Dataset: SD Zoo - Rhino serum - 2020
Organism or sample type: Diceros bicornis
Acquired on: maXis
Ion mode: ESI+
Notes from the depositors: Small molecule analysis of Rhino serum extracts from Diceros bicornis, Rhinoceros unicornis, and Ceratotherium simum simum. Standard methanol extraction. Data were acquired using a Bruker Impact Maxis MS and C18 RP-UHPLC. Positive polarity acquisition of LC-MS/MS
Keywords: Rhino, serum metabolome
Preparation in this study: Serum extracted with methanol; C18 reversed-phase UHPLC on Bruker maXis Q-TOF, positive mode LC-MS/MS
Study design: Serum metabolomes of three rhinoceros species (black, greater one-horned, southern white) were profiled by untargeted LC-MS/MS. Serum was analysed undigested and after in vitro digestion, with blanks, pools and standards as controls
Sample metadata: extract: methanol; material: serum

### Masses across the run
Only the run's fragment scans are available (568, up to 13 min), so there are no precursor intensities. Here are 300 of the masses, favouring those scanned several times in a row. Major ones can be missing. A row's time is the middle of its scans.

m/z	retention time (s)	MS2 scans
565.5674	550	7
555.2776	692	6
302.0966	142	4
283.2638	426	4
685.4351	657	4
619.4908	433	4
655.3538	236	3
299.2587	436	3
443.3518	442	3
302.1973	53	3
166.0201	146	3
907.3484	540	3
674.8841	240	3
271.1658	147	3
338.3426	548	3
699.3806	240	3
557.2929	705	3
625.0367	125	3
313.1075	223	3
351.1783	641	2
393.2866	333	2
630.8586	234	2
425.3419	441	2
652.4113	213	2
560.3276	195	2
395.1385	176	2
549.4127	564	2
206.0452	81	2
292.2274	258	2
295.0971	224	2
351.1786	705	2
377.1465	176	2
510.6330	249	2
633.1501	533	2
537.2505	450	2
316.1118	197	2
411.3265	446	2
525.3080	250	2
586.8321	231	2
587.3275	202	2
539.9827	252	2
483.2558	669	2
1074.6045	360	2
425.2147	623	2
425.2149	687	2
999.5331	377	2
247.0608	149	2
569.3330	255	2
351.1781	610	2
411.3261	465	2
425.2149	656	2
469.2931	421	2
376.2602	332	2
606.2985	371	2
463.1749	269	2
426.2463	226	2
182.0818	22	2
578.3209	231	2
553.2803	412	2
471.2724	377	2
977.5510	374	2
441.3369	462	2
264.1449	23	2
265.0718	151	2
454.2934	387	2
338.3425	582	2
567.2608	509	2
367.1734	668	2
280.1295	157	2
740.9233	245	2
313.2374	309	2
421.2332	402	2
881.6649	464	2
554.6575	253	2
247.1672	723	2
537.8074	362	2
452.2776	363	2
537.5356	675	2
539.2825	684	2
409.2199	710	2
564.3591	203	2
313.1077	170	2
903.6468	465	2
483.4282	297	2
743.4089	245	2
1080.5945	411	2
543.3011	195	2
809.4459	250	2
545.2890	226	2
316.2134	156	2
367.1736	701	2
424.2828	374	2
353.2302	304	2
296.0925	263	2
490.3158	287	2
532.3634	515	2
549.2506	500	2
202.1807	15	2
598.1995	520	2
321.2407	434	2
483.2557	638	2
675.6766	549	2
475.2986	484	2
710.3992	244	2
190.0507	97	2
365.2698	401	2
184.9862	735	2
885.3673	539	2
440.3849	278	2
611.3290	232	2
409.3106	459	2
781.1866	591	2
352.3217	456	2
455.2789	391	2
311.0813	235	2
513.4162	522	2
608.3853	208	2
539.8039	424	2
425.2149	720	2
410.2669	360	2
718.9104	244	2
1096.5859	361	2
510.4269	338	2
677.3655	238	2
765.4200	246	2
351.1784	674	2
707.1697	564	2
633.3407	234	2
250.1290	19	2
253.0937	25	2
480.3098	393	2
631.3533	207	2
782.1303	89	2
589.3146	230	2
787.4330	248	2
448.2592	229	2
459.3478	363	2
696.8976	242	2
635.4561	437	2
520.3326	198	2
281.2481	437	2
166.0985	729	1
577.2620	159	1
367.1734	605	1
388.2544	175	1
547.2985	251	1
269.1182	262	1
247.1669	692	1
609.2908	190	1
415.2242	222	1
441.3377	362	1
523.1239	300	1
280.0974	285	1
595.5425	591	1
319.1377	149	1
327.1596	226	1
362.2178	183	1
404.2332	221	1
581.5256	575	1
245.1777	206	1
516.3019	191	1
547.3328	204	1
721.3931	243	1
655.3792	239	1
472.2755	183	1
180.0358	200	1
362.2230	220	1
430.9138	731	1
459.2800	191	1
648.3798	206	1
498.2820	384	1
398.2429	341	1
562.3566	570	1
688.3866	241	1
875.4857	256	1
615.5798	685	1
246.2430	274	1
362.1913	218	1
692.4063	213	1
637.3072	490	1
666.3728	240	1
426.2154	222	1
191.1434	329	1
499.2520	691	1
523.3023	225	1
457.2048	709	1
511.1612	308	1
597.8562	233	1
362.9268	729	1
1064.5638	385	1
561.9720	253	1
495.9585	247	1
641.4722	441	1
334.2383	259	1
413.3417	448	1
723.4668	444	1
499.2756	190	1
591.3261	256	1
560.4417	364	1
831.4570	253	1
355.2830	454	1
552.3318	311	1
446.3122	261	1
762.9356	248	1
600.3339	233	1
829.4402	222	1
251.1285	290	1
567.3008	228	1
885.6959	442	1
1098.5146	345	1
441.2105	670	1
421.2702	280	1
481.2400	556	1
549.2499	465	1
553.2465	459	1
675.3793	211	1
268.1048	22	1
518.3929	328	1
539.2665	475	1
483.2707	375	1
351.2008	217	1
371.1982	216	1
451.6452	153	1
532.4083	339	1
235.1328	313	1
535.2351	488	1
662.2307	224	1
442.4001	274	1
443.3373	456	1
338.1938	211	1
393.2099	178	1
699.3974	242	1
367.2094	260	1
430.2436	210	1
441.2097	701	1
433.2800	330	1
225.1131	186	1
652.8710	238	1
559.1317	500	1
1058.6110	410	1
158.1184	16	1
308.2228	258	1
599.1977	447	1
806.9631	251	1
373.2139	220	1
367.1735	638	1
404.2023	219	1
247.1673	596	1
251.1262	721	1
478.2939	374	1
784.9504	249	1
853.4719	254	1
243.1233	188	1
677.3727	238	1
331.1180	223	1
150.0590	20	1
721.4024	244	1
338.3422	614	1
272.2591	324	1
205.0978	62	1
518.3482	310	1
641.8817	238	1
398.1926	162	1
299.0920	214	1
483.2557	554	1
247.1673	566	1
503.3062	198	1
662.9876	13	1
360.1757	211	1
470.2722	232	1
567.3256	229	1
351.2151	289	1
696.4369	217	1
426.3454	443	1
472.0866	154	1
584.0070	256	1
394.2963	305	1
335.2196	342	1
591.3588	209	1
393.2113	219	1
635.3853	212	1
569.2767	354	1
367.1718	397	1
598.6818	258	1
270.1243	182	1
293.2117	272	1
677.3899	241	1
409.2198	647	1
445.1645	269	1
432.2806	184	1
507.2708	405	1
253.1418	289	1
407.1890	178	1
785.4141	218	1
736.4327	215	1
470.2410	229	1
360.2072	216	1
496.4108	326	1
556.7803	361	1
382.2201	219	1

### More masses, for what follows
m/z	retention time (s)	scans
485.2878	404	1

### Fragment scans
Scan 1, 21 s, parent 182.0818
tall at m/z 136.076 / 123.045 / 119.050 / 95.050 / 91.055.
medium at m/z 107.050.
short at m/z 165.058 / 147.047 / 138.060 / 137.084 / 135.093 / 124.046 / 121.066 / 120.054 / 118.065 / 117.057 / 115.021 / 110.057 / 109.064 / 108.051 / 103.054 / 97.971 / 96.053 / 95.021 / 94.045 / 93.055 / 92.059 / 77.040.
Neutral formula C9H11NO3 ([M+H]+); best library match Tyrosine, SMILES NC(Cc1ccc(O)cc1)C(=O)O.
Assigned peaks: 136.076: C8H10NO+ tyrosine immonium; 123.045: C7H7O2+ (C2H5NO lost); 121.066: C8H9O+ (CH3NO2 lost); 119.050: C8H7O+ (CH5NO2 lost); 118.065: C8H8N+ (CH2O2 + H2O lost); 107.050: C7H7O+ hydroxybenzyl; 103.054: C8H7+ (CH5NO3 lost); 95.050: C6H7O+ (*c1ccc(O)cc1); 91.055: C7H7+ benzyl/tropylium; 77.040: C6H5+ phenyl

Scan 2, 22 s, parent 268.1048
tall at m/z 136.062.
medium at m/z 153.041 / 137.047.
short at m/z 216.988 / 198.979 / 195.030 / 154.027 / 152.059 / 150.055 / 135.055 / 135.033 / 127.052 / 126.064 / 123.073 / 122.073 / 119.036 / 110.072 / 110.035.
Likely Adenosine, Nc1ncnc2c1ncn2C1OC(CO)C(O)C1O (C10H13N5O4, [M+H]+). Confidence 0.89.
Candidates for C10H13N5O4 [M+H]+, with the chance of each: 0.89 Adenosine, Nc1ncnc2c1ncn2C1OC(CO)C(O)C1O; 0.11 other
Assigned peaks: 153.041: C5H5N4O2+ (C5H9NO2 lost); 150.055: C8H8NO2+ (C2H6N4O2 lost); 137.047: C5H5N4O+ (C5H9NO3 lost); 136.062: C5H6N5+ protonated adenine

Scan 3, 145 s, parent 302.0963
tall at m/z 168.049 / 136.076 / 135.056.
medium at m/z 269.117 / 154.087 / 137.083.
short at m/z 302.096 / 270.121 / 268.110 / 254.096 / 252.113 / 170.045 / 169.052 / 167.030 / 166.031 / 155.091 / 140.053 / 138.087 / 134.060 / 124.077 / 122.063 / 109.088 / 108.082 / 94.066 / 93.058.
[M+H]+ of C15H15N3O2S; best candidate, uncertain: Cc1c[nH]c(CSc2nc3ccc(O)cc3[nH]2)c(C)c1=O. Confidence 0.57.
Candidates for C15H15N3O2S [M+H]+, with the chance of each: 0.57 Cc1c[nH]c(CSc2nc3ccc(O)cc3[nH]2)c(C)c1=O; 0.04 COc1ccnc(CSc2nc3c(O)cccc3[nH]2)c1C (in silico); 0.39 other
Assigned peaks: 302.096: C15H16N3O2S+ (precursor); 269.117: C15H15N3O2+•; 168.049: C8H10NOS+ (C7H6N2O lost); 154.087: C8H12NO2+ (C7H4N2S lost); 137.083: C8H11NO+•; 136.076: C8H10NO+ (C7H6N2OS lost); 135.056: C7H7N2O+ (C8H9NOS lost); 108.082: C7H10N+ (C8H6N2O2S lost)

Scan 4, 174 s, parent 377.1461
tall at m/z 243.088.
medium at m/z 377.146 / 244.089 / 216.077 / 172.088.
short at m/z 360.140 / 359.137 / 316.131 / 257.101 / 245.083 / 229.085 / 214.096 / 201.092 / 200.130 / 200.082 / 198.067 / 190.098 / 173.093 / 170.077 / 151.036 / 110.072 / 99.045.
Neutral formula C17H20N4O6 ([M+H]+); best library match Riboflavin, SMILES Cc1cc2nc3c(=O)[nH]c(=O)nc-3n(CC(O)C(O)C(O)CO)c2cc1C.
Assigned peaks: 377.146: C17H21N4O6+ (precursor); 359.137: C17H19N4O5+ (H2O lost); 316.131: C16H18N3O4+ (CH3NO2 lost); 200.082: C11H10N3O+ (C6H11NO5 lost); 198.067: C11H8N3O+ (C6H13NO5 lost); 172.088: C10H10N3+; 99.045: C5H7O2+

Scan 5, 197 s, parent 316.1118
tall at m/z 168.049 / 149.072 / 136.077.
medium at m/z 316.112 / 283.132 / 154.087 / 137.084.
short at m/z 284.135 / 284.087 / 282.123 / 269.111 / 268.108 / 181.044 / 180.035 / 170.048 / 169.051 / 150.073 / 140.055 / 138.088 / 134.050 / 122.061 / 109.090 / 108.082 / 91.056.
Neutral formula C16H17N3O2S ([M+H]+); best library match Omeprazole 4-desmethylthioether, SMILES COc1ccc2[nH]c(SCc3ncc(C)c(O)c3C)nc2c1.
Assigned peaks: 316.112: C16H18N3O2S+ (precursor); 284.087: C15H14N3OS+ (CH4O lost); 283.132: C16H17N3O2+•; 268.108: C15H14N3O2+ (CH4S lost); 181.044: C8H9N2OS+ (*Sc1nc2cc(OC)ccc2[nH]1); 168.049: C8H10NOS+ (*SCc1ncc(C)c(O)c1C); 149.072: C8H9N2O+ (*c1nc2cc(OC)ccc2[nH]1); 137.084: C8H11NO+•; 136.077: C8H10NO+ (*Cc1ncc(C)c(O)c1C); 108.082: C7H10N+

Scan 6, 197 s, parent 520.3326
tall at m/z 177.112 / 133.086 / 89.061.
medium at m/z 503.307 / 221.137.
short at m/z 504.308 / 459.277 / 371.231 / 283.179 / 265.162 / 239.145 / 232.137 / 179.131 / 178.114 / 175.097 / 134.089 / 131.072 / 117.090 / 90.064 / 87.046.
C22H46O12, seen as [M+NH4]+. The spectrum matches undecaethylene glycol, C(COCCOCCOCCOCCOCCOCCO)OCCOCCOCCOCCO (MSI level 2).
Assigned peaks: 503.307: C22H47O12+ (NH3 lost); 177.112: C8H17O4+ (*CCOCCOCCOCCO); 175.097: C8H15O4+; 133.086: C6H13O3+ (*CCOCCOCCO); 131.072: C6H11O3+; 89.061: C4H9O2+ (*CCOCCO)

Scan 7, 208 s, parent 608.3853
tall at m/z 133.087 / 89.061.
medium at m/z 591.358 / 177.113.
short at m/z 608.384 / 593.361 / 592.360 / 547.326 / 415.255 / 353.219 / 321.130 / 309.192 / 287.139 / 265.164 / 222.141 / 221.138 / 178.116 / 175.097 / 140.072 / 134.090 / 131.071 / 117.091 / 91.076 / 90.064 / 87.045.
Tentative: HO-PEG13-OH (C26H54O14, [M+NH4]+), OCCOCCOCCOCCOCCOCCOCCOCCOCCOCCOCCOCCOCCO, or a close isomer.
Assigned peaks: 608.384: C26H58NO14+ (precursor); 309.192: C14H29O7+; 221.138: C10H21O5+; 177.113: C8H17O4+; 133.087: C6H13O3+; 117.091: C6H13O2+; 89.061: C4H9O2+; 87.045: C4H7O2+

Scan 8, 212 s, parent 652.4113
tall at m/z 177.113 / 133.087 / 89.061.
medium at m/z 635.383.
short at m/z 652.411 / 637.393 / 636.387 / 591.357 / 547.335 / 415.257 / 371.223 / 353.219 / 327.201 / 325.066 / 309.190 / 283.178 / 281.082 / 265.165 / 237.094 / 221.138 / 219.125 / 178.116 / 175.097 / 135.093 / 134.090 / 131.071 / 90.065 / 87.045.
Level 3: C28H58O15 | [M+NH4]+ | HO-PEG14-OH or isomer | O(CCO)CCOCCOCCOCCOCCOCCOCCOCCOCCOCCOCCOCCOCCO.
Assigned peaks: 652.411: C28H62NO15+ (precursor); 353.219: C16H33O8+; 219.125: C10H19O5+; 177.113: C8H17O4+; 175.097: C8H15O4+; 133.087: C6H13O3+; 131.071: C6H11O3+; 89.061: C4H9O2+; 87.045: C4H7O2+

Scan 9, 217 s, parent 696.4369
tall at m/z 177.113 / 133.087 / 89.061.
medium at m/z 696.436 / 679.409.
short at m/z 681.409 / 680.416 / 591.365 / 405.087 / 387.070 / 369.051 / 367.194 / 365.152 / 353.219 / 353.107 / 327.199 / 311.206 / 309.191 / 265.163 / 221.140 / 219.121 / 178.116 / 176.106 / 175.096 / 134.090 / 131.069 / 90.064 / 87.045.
Likely HO-PEG15-OH, OCCOCCOCCOCCOCCOCCOCCOCCOCCOCCOCCOCCOCCOCCOCCO (C30H62O16, [M+NH4]+). Confidence 0.74.
Candidates for C30H62O16 [M+NH4]+, with the chance of each: 0.74 HO-PEG15-OH, OCCOCCOCCOCCOCCOCCOCCOCCOCCOCCOCCOCCOCCOCCOCCO; 0.26 other
Assigned peaks: 696.436: C30H66NO16+ (precursor); 309.191: C14H29O7+ (*CCOCCOCCOCCOCCOCCOCCO); 221.140: C10H21O5+ (*CCOCCOCCOCCOCCO); 177.113: C8H17O4+ (*CCOCCOCCOCCO); 133.087: C6H13O3+ (*CCOCCOCCO); 89.061: C4H9O2+ (*CCOCCO); 87.045: C4H7O2+

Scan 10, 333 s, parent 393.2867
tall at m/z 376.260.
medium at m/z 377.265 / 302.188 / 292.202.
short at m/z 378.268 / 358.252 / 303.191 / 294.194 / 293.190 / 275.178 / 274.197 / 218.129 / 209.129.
[M+NH4]+ of C21H33N3O3; best candidate, uncertain: CC(C)(C)C(=O)Nc1cc(NC(=O)C(C)(C)C)cc(NC(=O)C(C)(C)C)c1. Confidence 0.67.
Candidates for C21H33N3O3 [M+NH4]+, with the chance of each: 0.67 CC(C)(C)C(=O)Nc1cc(NC(=O)C(C)(C)C)cc(NC(=O)C(C)(C)C)c1; 0.05 N-[3,5-bis(2-methylbutanoylamino)phenyl]-2-methylbutanamide, CCC(C)C(=O)Nc1cc(NC(=O)C(C)CC)cc(NC(=O)C(C)CC)c1; 0.28 other
Assigned peaks: 376.260: C21H34N3O3+ (NH3 lost); 302.188: C19H26O3+•; 292.202: C16H26N3O2+ (C5H11NO lost); 209.129: C11H17N2O2+ (C10H20N2O lost)

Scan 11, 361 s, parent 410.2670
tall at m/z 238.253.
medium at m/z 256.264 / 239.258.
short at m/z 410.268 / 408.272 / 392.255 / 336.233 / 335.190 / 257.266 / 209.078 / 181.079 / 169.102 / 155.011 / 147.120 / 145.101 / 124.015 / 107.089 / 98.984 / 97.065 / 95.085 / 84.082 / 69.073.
[M+H]+ of LPE O-14:1, C19H40NO6P. Confidence 0.92.
Assigned peaks: 410.268: C19H41NO6P+ (precursor); 336.233: C16H35NO4P+ (C3H6O2 lost); 256.264: C16H34NO+ (C3H7O5P lost); 238.253: C16H32N+ (C3H9O6P lost); 155.011: C3H8O5P+

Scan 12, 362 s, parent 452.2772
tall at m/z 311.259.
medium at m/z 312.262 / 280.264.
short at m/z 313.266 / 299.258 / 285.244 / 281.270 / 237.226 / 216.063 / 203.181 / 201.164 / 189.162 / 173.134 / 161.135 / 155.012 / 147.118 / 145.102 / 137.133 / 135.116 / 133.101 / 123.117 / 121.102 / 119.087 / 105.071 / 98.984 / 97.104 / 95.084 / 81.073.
Fragments are those of a lysophosphatidylethanolamine. Mass fits LPE 16:1, C21H42NO7P, as [M+H]+.
Assigned peaks: 311.259: C19H35O3+ (C2H8NO4P lost); 285.244: C17H33O3+ (C4H10NO4P lost); 280.264: C18H34NO+ (C3H9O6P lost); 155.012: C3H8O5P+; 123.117: C9H15+; 121.102: C9H13+; 119.087: C9H11+

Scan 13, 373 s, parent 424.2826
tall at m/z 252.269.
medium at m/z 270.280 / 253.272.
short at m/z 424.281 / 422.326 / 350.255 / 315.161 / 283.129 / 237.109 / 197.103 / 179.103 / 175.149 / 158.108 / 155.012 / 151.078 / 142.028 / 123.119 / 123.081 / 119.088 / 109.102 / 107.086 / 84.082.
Probably LPE O-15:1, C20H42NO6P, as [M+H]+. Confidence 0.84.
Assigned peaks: 424.281: C20H43NO6P+ (precursor); 270.280: C17H36NO+ (C3H7O5P lost); 252.269: C17H34N+ (C3H9O6P lost); 175.149: C13H19+; 142.028: C2H9NO4P+; 123.081: C8H11O+; 109.102: C8H13+

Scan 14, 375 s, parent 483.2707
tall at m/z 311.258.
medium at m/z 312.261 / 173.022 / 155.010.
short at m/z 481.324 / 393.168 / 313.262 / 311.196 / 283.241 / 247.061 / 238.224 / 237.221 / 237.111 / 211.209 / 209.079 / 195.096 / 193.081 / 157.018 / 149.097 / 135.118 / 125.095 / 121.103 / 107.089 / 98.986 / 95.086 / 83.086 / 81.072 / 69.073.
A weak lead: LPG 16:1, C22H43O9P, [M+H]+. Confidence 0.50.
Assigned peaks: 311.258: C19H35O3+ (C3H9O6P lost); 173.022: C3H10O6P+; 135.118: C10H15+; 121.103: C9H13+; 95.086: C7H11+

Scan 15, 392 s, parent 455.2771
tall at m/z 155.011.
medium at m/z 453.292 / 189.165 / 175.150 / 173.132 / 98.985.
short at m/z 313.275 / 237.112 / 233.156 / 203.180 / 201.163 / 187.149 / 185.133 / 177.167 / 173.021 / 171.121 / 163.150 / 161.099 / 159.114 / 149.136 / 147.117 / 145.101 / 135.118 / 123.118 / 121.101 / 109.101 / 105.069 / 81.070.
A weak lead: LPG O-15:1, C21H43O8P, [M+H]+. This scan alone may not settle the call. Confidence 0.64.
Assigned peaks: 313.275: C19H37O3+ (C2H7O5P lost); 237.112: C13H17O4+; 233.156: C15H21O2+; 203.180: C15H23+; 189.165: C14H21+; 187.149: C14H19+; 185.133: C14H17+; 155.011: C3H8O5P+; 147.117: C11H15+; 145.101: C11H13+; 135.118: C10H15+; 123.118: C9H15+; 121.101: C9H13+; 109.101: C8H13+; 98.985: H4O4P+; 81.070: C6H9+

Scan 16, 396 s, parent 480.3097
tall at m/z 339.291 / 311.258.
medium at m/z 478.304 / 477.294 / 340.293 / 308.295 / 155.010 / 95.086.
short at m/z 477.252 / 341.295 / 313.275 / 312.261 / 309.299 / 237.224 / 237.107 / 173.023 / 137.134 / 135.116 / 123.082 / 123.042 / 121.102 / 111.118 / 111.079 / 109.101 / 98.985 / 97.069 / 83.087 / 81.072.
lysophosphatidylethanolamine; LPE 18:1; C23H46NO7P; [M+H]+.
Assigned peaks: 339.291: C21H39O3+ (C2H8NO4P lost); 313.275: C19H37O3+ (C4H10NO4P lost); 311.258: C19H35O3+ (C4H12NO4P lost); 308.295: C20H38NO+ (C3H9O6P lost); 155.010: C3H8O5P+; 123.082: C8H11O+; 121.102: C9H13+; 111.118: C8H15+; 109.101: C8H13+; 98.985: H4O4P+; 95.086: C7H11+; 83.087: C6H11+

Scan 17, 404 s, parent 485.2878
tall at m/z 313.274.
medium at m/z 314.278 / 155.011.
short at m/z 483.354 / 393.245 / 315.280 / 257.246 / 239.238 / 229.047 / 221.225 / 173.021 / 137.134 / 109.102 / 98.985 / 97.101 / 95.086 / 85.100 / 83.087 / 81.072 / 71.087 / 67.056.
C22H45O9P, seen as [M+H]+: LPG 16:0.
Assigned peaks: 313.274: C19H37O3+ (C3H9O6P lost); 239.238: C16H31O+; 155.011: C3H8O5P+; 109.102: C8H13+

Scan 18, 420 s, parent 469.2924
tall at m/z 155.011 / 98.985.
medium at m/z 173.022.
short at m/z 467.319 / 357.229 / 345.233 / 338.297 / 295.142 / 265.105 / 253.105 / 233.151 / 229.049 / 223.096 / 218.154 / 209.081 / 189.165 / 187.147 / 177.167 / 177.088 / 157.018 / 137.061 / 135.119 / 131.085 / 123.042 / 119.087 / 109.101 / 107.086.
A weak lead: LPG O-16:1, C22H45O8P, [M+H]+. Confidence 0.67.
Assigned peaks: 229.049: C6H14O7P+; 173.022: C3H10O6P+; 155.011: C3H8O5P+; 109.101: C8H13+; 98.985: H4O4P+

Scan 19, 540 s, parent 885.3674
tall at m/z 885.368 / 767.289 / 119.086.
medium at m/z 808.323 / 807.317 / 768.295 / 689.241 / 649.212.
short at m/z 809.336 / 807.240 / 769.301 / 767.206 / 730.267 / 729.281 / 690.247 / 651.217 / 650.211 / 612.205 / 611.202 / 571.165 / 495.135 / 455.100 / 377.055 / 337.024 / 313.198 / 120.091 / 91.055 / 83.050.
[M+H]+ of C53H58O8P2; best candidate, uncertain: CC(C)(c1ccccc1)c1ccc(OP2(=O)OCC3(CO2)COP(=O)(Oc2ccc(C(C)(C)c4ccccc4)cc2C(C)(C)c2ccccc2)OC3)c(C(C)(C)c2ccccc2)c1. Confidence 0.54.
Candidates for C53H58O8P2 [M+H]+, with the chance of each: 0.54 CC(C)(c1ccccc1)c1ccc(OP2(=O)OCC3(CO2)COP(=O)(Oc2ccc(C(C)(C)c4ccccc4)cc2C(C)(C)c2ccccc2)OC3)c(C(C)(C)c2ccccc2)c1; 0.46 other
Assigned peaks: 885.368: C53H59O8P2+ (precursor); 767.289: C51H45O3P2+; 729.281: C41H47O8P2+ (C12H12 lost); 690.247: C45H40O3P2+•; 337.024: C11H15O8P2+; 119.086: C9H11+; 91.055: C7H7+; 83.050: C5H7O+

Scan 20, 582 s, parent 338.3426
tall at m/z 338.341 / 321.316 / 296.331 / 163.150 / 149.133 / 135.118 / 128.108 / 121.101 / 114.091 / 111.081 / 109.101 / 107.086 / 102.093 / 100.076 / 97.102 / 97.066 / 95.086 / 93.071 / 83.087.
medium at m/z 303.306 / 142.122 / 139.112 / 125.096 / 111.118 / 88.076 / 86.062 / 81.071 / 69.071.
Tentative: FA 22:1 amide (C22H43NO, [M+H]+).
Assigned peaks: 338.341: C22H44NO+ (precursor); 321.316: C22H41O+ (NH3 lost); 303.306: C22H39+ (H2O + NH3 lost); 163.150: C12H19+; 149.133: C11H17+; 139.112: C9H15O+ (C13H29N lost); 135.118: C10H15+; 128.108: C7H14NO+; 125.096: C8H13O+; 121.101: C9H13+; 114.091: C6H12NO+; 111.118: C8H15+; 111.081: C7H11O+; 109.101: C8H13+; 107.086: C8H11+; 100.076: C5H10NO+; 97.102: C7H13+; 97.066: C6H9O+; 95.086: C7H11+; 93.071: C7H9+; 83.087: C6H11+; 81.071: C6H9+

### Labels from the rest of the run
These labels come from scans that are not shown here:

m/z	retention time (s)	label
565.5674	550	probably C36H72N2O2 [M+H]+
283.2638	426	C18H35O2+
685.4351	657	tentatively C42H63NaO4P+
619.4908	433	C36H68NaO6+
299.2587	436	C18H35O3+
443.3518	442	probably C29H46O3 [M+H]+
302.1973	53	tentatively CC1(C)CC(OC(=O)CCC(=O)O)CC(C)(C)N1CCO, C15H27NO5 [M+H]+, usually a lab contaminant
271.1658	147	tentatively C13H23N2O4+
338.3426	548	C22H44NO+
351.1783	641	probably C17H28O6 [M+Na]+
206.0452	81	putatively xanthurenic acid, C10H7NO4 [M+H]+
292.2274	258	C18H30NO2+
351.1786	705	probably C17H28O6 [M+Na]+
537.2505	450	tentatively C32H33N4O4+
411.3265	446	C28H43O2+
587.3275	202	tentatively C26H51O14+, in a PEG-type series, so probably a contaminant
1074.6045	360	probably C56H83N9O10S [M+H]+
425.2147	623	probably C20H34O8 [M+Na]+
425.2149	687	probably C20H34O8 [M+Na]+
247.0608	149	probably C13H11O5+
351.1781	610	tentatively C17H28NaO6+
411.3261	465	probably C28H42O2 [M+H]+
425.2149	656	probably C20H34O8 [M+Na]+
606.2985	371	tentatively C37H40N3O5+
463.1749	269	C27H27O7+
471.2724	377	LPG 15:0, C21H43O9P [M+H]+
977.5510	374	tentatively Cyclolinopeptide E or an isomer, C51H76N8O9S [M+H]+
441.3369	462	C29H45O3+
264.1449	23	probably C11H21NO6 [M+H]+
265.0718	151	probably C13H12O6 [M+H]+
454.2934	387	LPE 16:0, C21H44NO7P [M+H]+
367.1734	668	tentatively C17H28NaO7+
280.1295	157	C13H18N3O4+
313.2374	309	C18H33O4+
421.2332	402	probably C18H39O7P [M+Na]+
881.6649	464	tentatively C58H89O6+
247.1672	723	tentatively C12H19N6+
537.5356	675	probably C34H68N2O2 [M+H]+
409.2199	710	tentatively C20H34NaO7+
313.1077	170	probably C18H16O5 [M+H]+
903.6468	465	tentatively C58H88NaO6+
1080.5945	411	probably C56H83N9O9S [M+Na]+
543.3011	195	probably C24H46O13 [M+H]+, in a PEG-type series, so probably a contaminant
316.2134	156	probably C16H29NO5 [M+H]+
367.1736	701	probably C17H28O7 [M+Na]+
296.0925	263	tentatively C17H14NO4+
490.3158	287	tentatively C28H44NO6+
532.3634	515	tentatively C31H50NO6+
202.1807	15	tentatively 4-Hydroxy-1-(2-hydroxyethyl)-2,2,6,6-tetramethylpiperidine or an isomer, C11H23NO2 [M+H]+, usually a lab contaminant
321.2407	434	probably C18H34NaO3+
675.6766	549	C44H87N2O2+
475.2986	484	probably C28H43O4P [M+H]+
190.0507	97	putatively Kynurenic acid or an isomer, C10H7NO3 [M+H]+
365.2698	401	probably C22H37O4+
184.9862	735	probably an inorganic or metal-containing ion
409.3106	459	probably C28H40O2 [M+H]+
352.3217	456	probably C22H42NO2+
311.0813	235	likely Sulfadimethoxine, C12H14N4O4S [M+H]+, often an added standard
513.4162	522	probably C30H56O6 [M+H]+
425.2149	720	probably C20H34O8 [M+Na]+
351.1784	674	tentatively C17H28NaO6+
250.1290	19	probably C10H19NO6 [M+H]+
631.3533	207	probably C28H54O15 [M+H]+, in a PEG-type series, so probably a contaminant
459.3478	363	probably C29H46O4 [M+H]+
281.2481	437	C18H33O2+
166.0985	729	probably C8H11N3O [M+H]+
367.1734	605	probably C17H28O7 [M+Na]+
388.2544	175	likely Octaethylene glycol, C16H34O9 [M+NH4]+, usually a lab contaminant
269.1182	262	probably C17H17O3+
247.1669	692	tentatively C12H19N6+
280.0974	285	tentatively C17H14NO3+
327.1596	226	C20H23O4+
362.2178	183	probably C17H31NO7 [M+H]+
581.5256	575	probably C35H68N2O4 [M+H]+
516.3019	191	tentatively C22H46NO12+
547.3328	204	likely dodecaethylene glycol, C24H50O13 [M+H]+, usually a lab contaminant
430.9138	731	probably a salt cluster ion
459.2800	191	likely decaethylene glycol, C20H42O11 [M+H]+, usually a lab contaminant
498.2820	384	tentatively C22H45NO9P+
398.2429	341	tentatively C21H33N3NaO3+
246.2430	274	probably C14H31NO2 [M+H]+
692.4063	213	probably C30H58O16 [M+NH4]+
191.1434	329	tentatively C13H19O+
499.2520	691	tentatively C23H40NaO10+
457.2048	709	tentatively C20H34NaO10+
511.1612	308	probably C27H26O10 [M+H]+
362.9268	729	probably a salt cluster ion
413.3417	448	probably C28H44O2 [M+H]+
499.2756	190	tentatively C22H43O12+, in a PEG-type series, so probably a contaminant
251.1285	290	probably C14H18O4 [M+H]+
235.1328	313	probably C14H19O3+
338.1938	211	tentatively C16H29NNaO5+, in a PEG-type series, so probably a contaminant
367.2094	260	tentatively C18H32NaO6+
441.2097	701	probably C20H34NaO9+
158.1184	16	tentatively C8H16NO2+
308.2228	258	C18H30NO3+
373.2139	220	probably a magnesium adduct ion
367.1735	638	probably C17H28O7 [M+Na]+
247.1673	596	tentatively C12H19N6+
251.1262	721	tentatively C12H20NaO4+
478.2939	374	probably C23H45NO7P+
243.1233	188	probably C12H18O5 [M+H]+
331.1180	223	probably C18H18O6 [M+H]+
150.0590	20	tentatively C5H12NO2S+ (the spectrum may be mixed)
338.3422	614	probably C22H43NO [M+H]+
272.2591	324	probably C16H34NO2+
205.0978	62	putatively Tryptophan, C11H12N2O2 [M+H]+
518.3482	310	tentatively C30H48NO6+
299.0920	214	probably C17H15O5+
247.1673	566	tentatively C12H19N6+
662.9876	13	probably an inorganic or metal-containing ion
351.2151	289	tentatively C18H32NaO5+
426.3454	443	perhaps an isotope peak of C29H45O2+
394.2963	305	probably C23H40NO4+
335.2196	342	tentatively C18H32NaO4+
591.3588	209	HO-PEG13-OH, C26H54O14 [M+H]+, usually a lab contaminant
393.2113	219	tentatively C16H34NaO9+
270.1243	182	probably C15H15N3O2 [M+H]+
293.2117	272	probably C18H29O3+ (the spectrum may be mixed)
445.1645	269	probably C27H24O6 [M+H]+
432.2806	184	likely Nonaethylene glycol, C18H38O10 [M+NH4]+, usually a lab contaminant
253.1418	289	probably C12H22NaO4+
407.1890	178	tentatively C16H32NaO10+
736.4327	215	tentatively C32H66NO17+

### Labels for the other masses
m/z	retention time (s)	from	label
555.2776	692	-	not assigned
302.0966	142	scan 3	tentatively Cc1c[nH]c(CSc2nc3ccc(O)cc3[nH]2)c(C)c1=O, C15H15N3O2S [M+H]+
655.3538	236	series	likely a PEG-type polymer or detergent, in a series 44.026 Da apart in neutral mass
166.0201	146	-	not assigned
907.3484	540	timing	probably [M+Na]+ of the molecule that gives 885.3673 (C53H58O8P2), usually a lab contaminant
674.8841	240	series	likely a PEG-type polymer or detergent, in a series 44.026 Da apart in neutral mass
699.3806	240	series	likely a PEG-type polymer or detergent, in a series 44.026 Da apart in neutral mass
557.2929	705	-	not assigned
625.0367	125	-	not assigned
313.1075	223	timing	probably [M+H-H2O]+ of the molecule that gives 331.1180 (C18H18O6)
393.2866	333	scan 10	tentatively CC(C)(C)C(=O)Nc1cc(NC(=O)C(C)(C)C)cc(NC(=O)C(C)(C)C)c1, C21H33N3O3 [M+NH4]+, usually a lab contaminant
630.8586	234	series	likely a PEG-type polymer or detergent, in a series 44.026 Da apart in neutral mass
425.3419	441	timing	probably [M+H-H2O]+ of the molecule that gives 443.3518 (C29H46O3)
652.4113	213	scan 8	tentatively HO-PEG14-OH or an isomer, C28H58O15 [M+NH4]+, usually a lab contaminant
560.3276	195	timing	probably [M+NH4]+ of the molecule that gives 543.3011 (C24H46O13), in a PEG-type series, so probably a contaminant
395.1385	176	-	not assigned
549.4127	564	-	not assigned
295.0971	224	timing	probably [M+H-2H2O]+ of the molecule that gives 331.1180 (C18H18O6)
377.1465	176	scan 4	putatively Riboflavin, C17H20N4O6 [M+H]+
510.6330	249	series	likely a PEG-type polymer or detergent, in a series 44.026 Da apart in neutral mass
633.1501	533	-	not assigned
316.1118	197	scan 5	putatively Omeprazole 4-desmethylthioether, C16H17N3O2S [M+H]+
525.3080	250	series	likely a PEG-type polymer or detergent, in a series 44.026 Da apart in neutral mass
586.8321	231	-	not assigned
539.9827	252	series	likely a PEG-type polymer or detergent, in a series 44.026 Da apart in neutral mass
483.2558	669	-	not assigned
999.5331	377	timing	probably [M+Na]+ of the molecule that gives 977.5510 (tentatively Cyclolinopeptide E or an isomer)
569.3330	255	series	likely a PEG-type polymer or detergent, in a series 44.026 Da apart in neutral mass
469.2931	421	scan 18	tentatively LPG O-16:1, C22H45O8P [M+H]+
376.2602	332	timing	probably [M+H]+ of the molecule that gives 393.2866 (C21H33N3O3), usually a lab contaminant
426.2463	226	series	likely a PEG-type polymer or detergent, in a series 44.026 Da apart in neutral mass
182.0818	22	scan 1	putatively Tyrosine, C9H11NO3 [M+H]+
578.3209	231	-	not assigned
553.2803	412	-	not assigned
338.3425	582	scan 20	tentatively FA 22:1 amide or an isomer, C22H43NO [M+H]+, usually a lab contaminant
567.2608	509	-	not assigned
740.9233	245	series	likely a PEG-type polymer or detergent, in a series 44.026 Da apart in neutral mass
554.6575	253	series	likely a PEG-type polymer or detergent, in a series 44.026 Da apart in neutral mass
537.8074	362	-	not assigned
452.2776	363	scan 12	LPE 16:1, C21H42NO7P [M+H]+
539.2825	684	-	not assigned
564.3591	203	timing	probably [M+NH4]+ of the molecule that gives 547.3328 (likely dodecaethylene glycol), usually a lab contaminant
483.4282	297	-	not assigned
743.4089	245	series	likely a PEG-type polymer or detergent, in a series 44.026 Da apart in neutral mass
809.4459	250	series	likely a PEG-type polymer or detergent, in a series 44.026 Da apart in neutral mass
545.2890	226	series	likely a PEG-type polymer or detergent, in a series 44.026 Da apart in neutral mass
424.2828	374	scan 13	likely LPE O-15:1, C20H42NO6P [M+H]+
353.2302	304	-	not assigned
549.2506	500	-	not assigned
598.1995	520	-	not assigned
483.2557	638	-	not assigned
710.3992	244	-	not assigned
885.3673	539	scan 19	tentatively CC(C)(c1ccccc1)c1ccc(OP2(=O)OCC3(CO2)COP(=O)(Oc2ccc(C(C)(C)c4ccccc4)cc2C(C)(C)c2ccccc2)OC3)c(C(C)(C)c2ccccc2)c1, C53H58O8P2 [M+H]+, usually a lab contaminant
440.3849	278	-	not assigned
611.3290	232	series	likely a PEG-type polymer or detergent, in a series 44.026 Da apart in neutral mass
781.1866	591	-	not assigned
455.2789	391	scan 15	tentatively LPG O-15:1, C21H43O8P [M+H]+
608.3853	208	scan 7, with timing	probably [M+NH4]+ of the molecule that gives 591.3588 (HO-PEG13-OH), usually a lab contaminant
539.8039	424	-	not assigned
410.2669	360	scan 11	LPE O-14:1, C19H40NO6P [M+H]+
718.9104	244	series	likely a PEG-type polymer or detergent, in a series 44.026 Da apart in neutral mass
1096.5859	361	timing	probably [M+Na]+ of the molecule that gives 1074.6045 (C56H83N9O10S)
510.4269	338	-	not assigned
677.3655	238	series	likely a PEG-type polymer or detergent, in a series 44.026 Da apart in neutral mass
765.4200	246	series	likely a PEG-type polymer or detergent, in a series 44.026 Da apart in neutral mass
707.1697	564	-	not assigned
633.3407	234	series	likely a PEG-type polymer or detergent, in a series 44.026 Da apart in neutral mass
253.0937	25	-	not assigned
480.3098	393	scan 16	LPE 18:1, C23H46NO7P [M+H]+
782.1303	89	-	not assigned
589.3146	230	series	likely a PEG-type polymer or detergent, in a series 44.026 Da apart in neutral mass
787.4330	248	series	likely a PEG-type polymer or detergent, in a series 44.026 Da apart in neutral mass
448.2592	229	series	likely a PEG-type polymer or detergent, in a series 44.026 Da apart in neutral mass
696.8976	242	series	likely a PEG-type polymer or detergent, in a series 44.026 Da apart in neutral mass
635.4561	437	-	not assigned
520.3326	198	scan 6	putatively undecaethylene glycol, C22H46O12 [M+NH4]+, usually a lab contaminant
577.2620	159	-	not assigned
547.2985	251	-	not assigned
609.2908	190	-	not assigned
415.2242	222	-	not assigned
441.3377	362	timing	probably [M+H-H2O]+ of the molecule that gives 459.3478 (C29H46O4)
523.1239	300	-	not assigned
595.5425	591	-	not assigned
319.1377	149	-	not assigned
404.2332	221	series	likely a PEG-type polymer or detergent, in a series 44.026 Da apart in neutral mass
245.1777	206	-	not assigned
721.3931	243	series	likely a PEG-type polymer or detergent, in a series 44.026 Da apart in neutral mass
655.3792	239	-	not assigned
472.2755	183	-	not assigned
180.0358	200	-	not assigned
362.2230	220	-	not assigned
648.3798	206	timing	probably [M+NH4]+ of the molecule that gives 631.3533 (C28H54O15), in a PEG-type series, so probably a contaminant
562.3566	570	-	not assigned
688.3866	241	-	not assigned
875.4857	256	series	likely a PEG-type polymer or detergent, in a series 44.026 Da apart in neutral mass
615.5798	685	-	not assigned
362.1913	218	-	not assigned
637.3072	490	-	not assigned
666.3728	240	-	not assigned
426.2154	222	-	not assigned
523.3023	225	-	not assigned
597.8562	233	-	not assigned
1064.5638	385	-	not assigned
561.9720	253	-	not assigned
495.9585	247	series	likely a PEG-type polymer or detergent, in a series 44.026 Da apart in neutral mass
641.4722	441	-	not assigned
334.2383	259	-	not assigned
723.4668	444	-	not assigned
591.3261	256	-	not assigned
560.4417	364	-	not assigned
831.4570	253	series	likely a PEG-type polymer or detergent, in a series 44.026 Da apart in neutral mass
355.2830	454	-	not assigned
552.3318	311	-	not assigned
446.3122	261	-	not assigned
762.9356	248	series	likely a PEG-type polymer or detergent, in a series 44.026 Da apart in neutral mass
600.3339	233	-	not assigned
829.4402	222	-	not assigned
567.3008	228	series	likely a PEG-type polymer or detergent, in a series 44.026 Da apart in neutral mass
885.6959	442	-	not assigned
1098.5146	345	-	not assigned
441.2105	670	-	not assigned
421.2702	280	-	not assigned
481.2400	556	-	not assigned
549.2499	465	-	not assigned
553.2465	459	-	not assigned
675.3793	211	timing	probably [M+H]+ of the molecule that gives 692.4063 (C30H58O16)
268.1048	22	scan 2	likely Adenosine, C10H13N5O4 [M+H]+
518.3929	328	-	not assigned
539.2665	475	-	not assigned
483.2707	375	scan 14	tentatively LPG 16:1, C22H43O9P [M+H]+
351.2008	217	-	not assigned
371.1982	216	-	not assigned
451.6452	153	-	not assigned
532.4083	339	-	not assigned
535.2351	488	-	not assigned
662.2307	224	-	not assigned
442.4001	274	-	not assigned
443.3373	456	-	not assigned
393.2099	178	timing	probably [M+Na]+ of the molecule that gives 388.2544 (likely Octaethylene glycol), usually a lab contaminant
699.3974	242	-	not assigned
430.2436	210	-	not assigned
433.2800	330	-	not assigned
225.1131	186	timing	probably [M+H-H2O]+ of the molecule that gives 243.1233 (C12H18O5)
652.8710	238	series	likely a PEG-type polymer or detergent, in a series 44.026 Da apart in neutral mass
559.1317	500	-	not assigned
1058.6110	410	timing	probably [M+H]+ of the molecule that gives 1080.5945 (C56H83N9O9S)
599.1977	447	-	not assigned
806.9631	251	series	likely a PEG-type polymer or detergent, in a series 44.026 Da apart in neutral mass
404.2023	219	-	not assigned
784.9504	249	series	likely a PEG-type polymer or detergent, in a series 44.026 Da apart in neutral mass
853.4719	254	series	likely a PEG-type polymer or detergent, in a series 44.026 Da apart in neutral mass
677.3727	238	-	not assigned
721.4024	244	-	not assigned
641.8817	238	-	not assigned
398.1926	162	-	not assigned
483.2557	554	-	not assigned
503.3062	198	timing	probably [M+H]+ of the molecule that gives 520.3326 (putatively undecaethylene glycol), usually a lab contaminant
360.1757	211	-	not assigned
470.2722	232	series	likely a PEG-type polymer or detergent, in a series 44.026 Da apart in neutral mass
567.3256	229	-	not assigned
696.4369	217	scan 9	likely HO-PEG15-OH, C30H62O16 [M+NH4]+, usually a lab contaminant
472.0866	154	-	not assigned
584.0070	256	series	likely a PEG-type polymer or detergent, in a series 44.026 Da apart in neutral mass
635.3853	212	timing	probably [M+H]+ of the molecule that gives 652.4113 (tentatively HO-PEG14-OH or an isomer), usually a lab contaminant
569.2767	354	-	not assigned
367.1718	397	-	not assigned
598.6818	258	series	likely a PEG-type polymer or detergent, in a series 44.026 Da apart in neutral mass
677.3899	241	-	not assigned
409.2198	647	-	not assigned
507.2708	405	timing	probably [M+Na]+ of the molecule that gives 485.2878 (putatively LPG 16:0)
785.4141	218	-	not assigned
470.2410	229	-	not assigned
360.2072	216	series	likely a PEG-type polymer or detergent, in a series 44.026 Da apart in neutral mass
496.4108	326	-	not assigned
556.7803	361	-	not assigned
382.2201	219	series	likely a PEG-type polymer or detergent, in a series 44.026 Da apart in neutral mass
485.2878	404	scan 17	putatively LPG 16:0, C22H45O9P [M+H]+

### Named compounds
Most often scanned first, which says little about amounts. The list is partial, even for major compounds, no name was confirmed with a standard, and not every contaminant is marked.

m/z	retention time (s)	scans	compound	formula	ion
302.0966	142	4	tentatively Cc1c[nH]c(CSc2nc3ccc(O)cc3[nH]2)c(C)c1=O	C15H15N3O2S	[M+H]+
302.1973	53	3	tentatively CC1(C)CC(OC(=O)CCC(=O)O)CC(C)(C)N1CCO, usually a lab contaminant	C15H27NO5	[M+H]+
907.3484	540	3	tentatively CC(C)(c1ccccc1)c1ccc(OP2(=O)OCC3(CO2)COP(=O)(Oc2ccc(C(C)(C)c4ccccc4)cc2C(C)(C)c2ccccc2)OC3)c(C(C)(C)c2ccccc2)c1, usually a lab contaminant	C53H58O8P2	probably [M+Na]+
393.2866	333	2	tentatively CC(C)(C)C(=O)Nc1cc(NC(=O)C(C)(C)C)cc(NC(=O)C(C)(C)C)c1, usually a lab contaminant	C21H33N3O3	[M+NH4]+
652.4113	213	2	tentatively HO-PEG14-OH or an isomer, usually a lab contaminant	C28H58O15	[M+NH4]+
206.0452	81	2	putatively xanthurenic acid	C10H7NO4	[M+H]+
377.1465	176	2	putatively Riboflavin	C17H20N4O6	[M+H]+
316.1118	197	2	putatively Omeprazole 4-desmethylthioether	C16H17N3O2S	[M+H]+
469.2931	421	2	tentatively LPG O-16:1	C22H45O8P	[M+H]+
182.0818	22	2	putatively Tyrosine	C9H11NO3	[M+H]+
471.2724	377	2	LPG 15:0	C21H43O9P	[M+H]+
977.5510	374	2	tentatively Cyclolinopeptide E or an isomer	C51H76N8O9S	[M+H]+
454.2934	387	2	LPE 16:0	C21H44NO7P	[M+H]+
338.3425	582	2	tentatively FA 22:1 amide or an isomer, usually a lab contaminant	C22H43NO	[M+H]+
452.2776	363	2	LPE 16:1	C21H42NO7P	[M+H]+
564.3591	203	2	likely dodecaethylene glycol, usually a lab contaminant	C24H50O13	probably [M+NH4]+
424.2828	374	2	likely LPE O-15:1	C20H42NO6P	[M+H]+
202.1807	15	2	tentatively 4-Hydroxy-1-(2-hydroxyethyl)-2,2,6,6-tetramethylpiperidine or an isomer, usually a lab contaminant	C11H23NO2	[M+H]+
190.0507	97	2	putatively Kynurenic acid or an isomer	C10H7NO3	[M+H]+
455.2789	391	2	tentatively LPG O-15:1	C21H43O8P	[M+H]+
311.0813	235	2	likely Sulfadimethoxine, often an added standard	C12H14N4O4S	[M+H]+
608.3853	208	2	HO-PEG13-OH, usually a lab contaminant	C26H54O14	probably [M+NH4]+
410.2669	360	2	LPE O-14:1	C19H40NO6P	[M+H]+
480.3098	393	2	LPE 18:1	C23H46NO7P	[M+H]+
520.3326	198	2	putatively undecaethylene glycol, usually a lab contaminant	C22H46O12	[M+NH4]+
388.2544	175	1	likely Octaethylene glycol, usually a lab contaminant	C16H34O9	[M+NH4]+
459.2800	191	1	likely decaethylene glycol, usually a lab contaminant	C20H42O11	[M+H]+
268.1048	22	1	likely Adenosine	C10H13N5O4	[M+H]+
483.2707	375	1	tentatively LPG 16:1	C22H43O9P	[M+H]+
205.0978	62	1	putatively Tryptophan	C11H12N2O2	[M+H]+
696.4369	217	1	likely HO-PEG15-OH, usually a lab contaminant	C30H62O16	[M+NH4]+
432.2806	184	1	likely Nonaethylene glycol, usually a lab contaminant	C18H38O10	[M+NH4]+
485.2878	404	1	putatively LPG 16:0	C22H45O9P	[M+H]+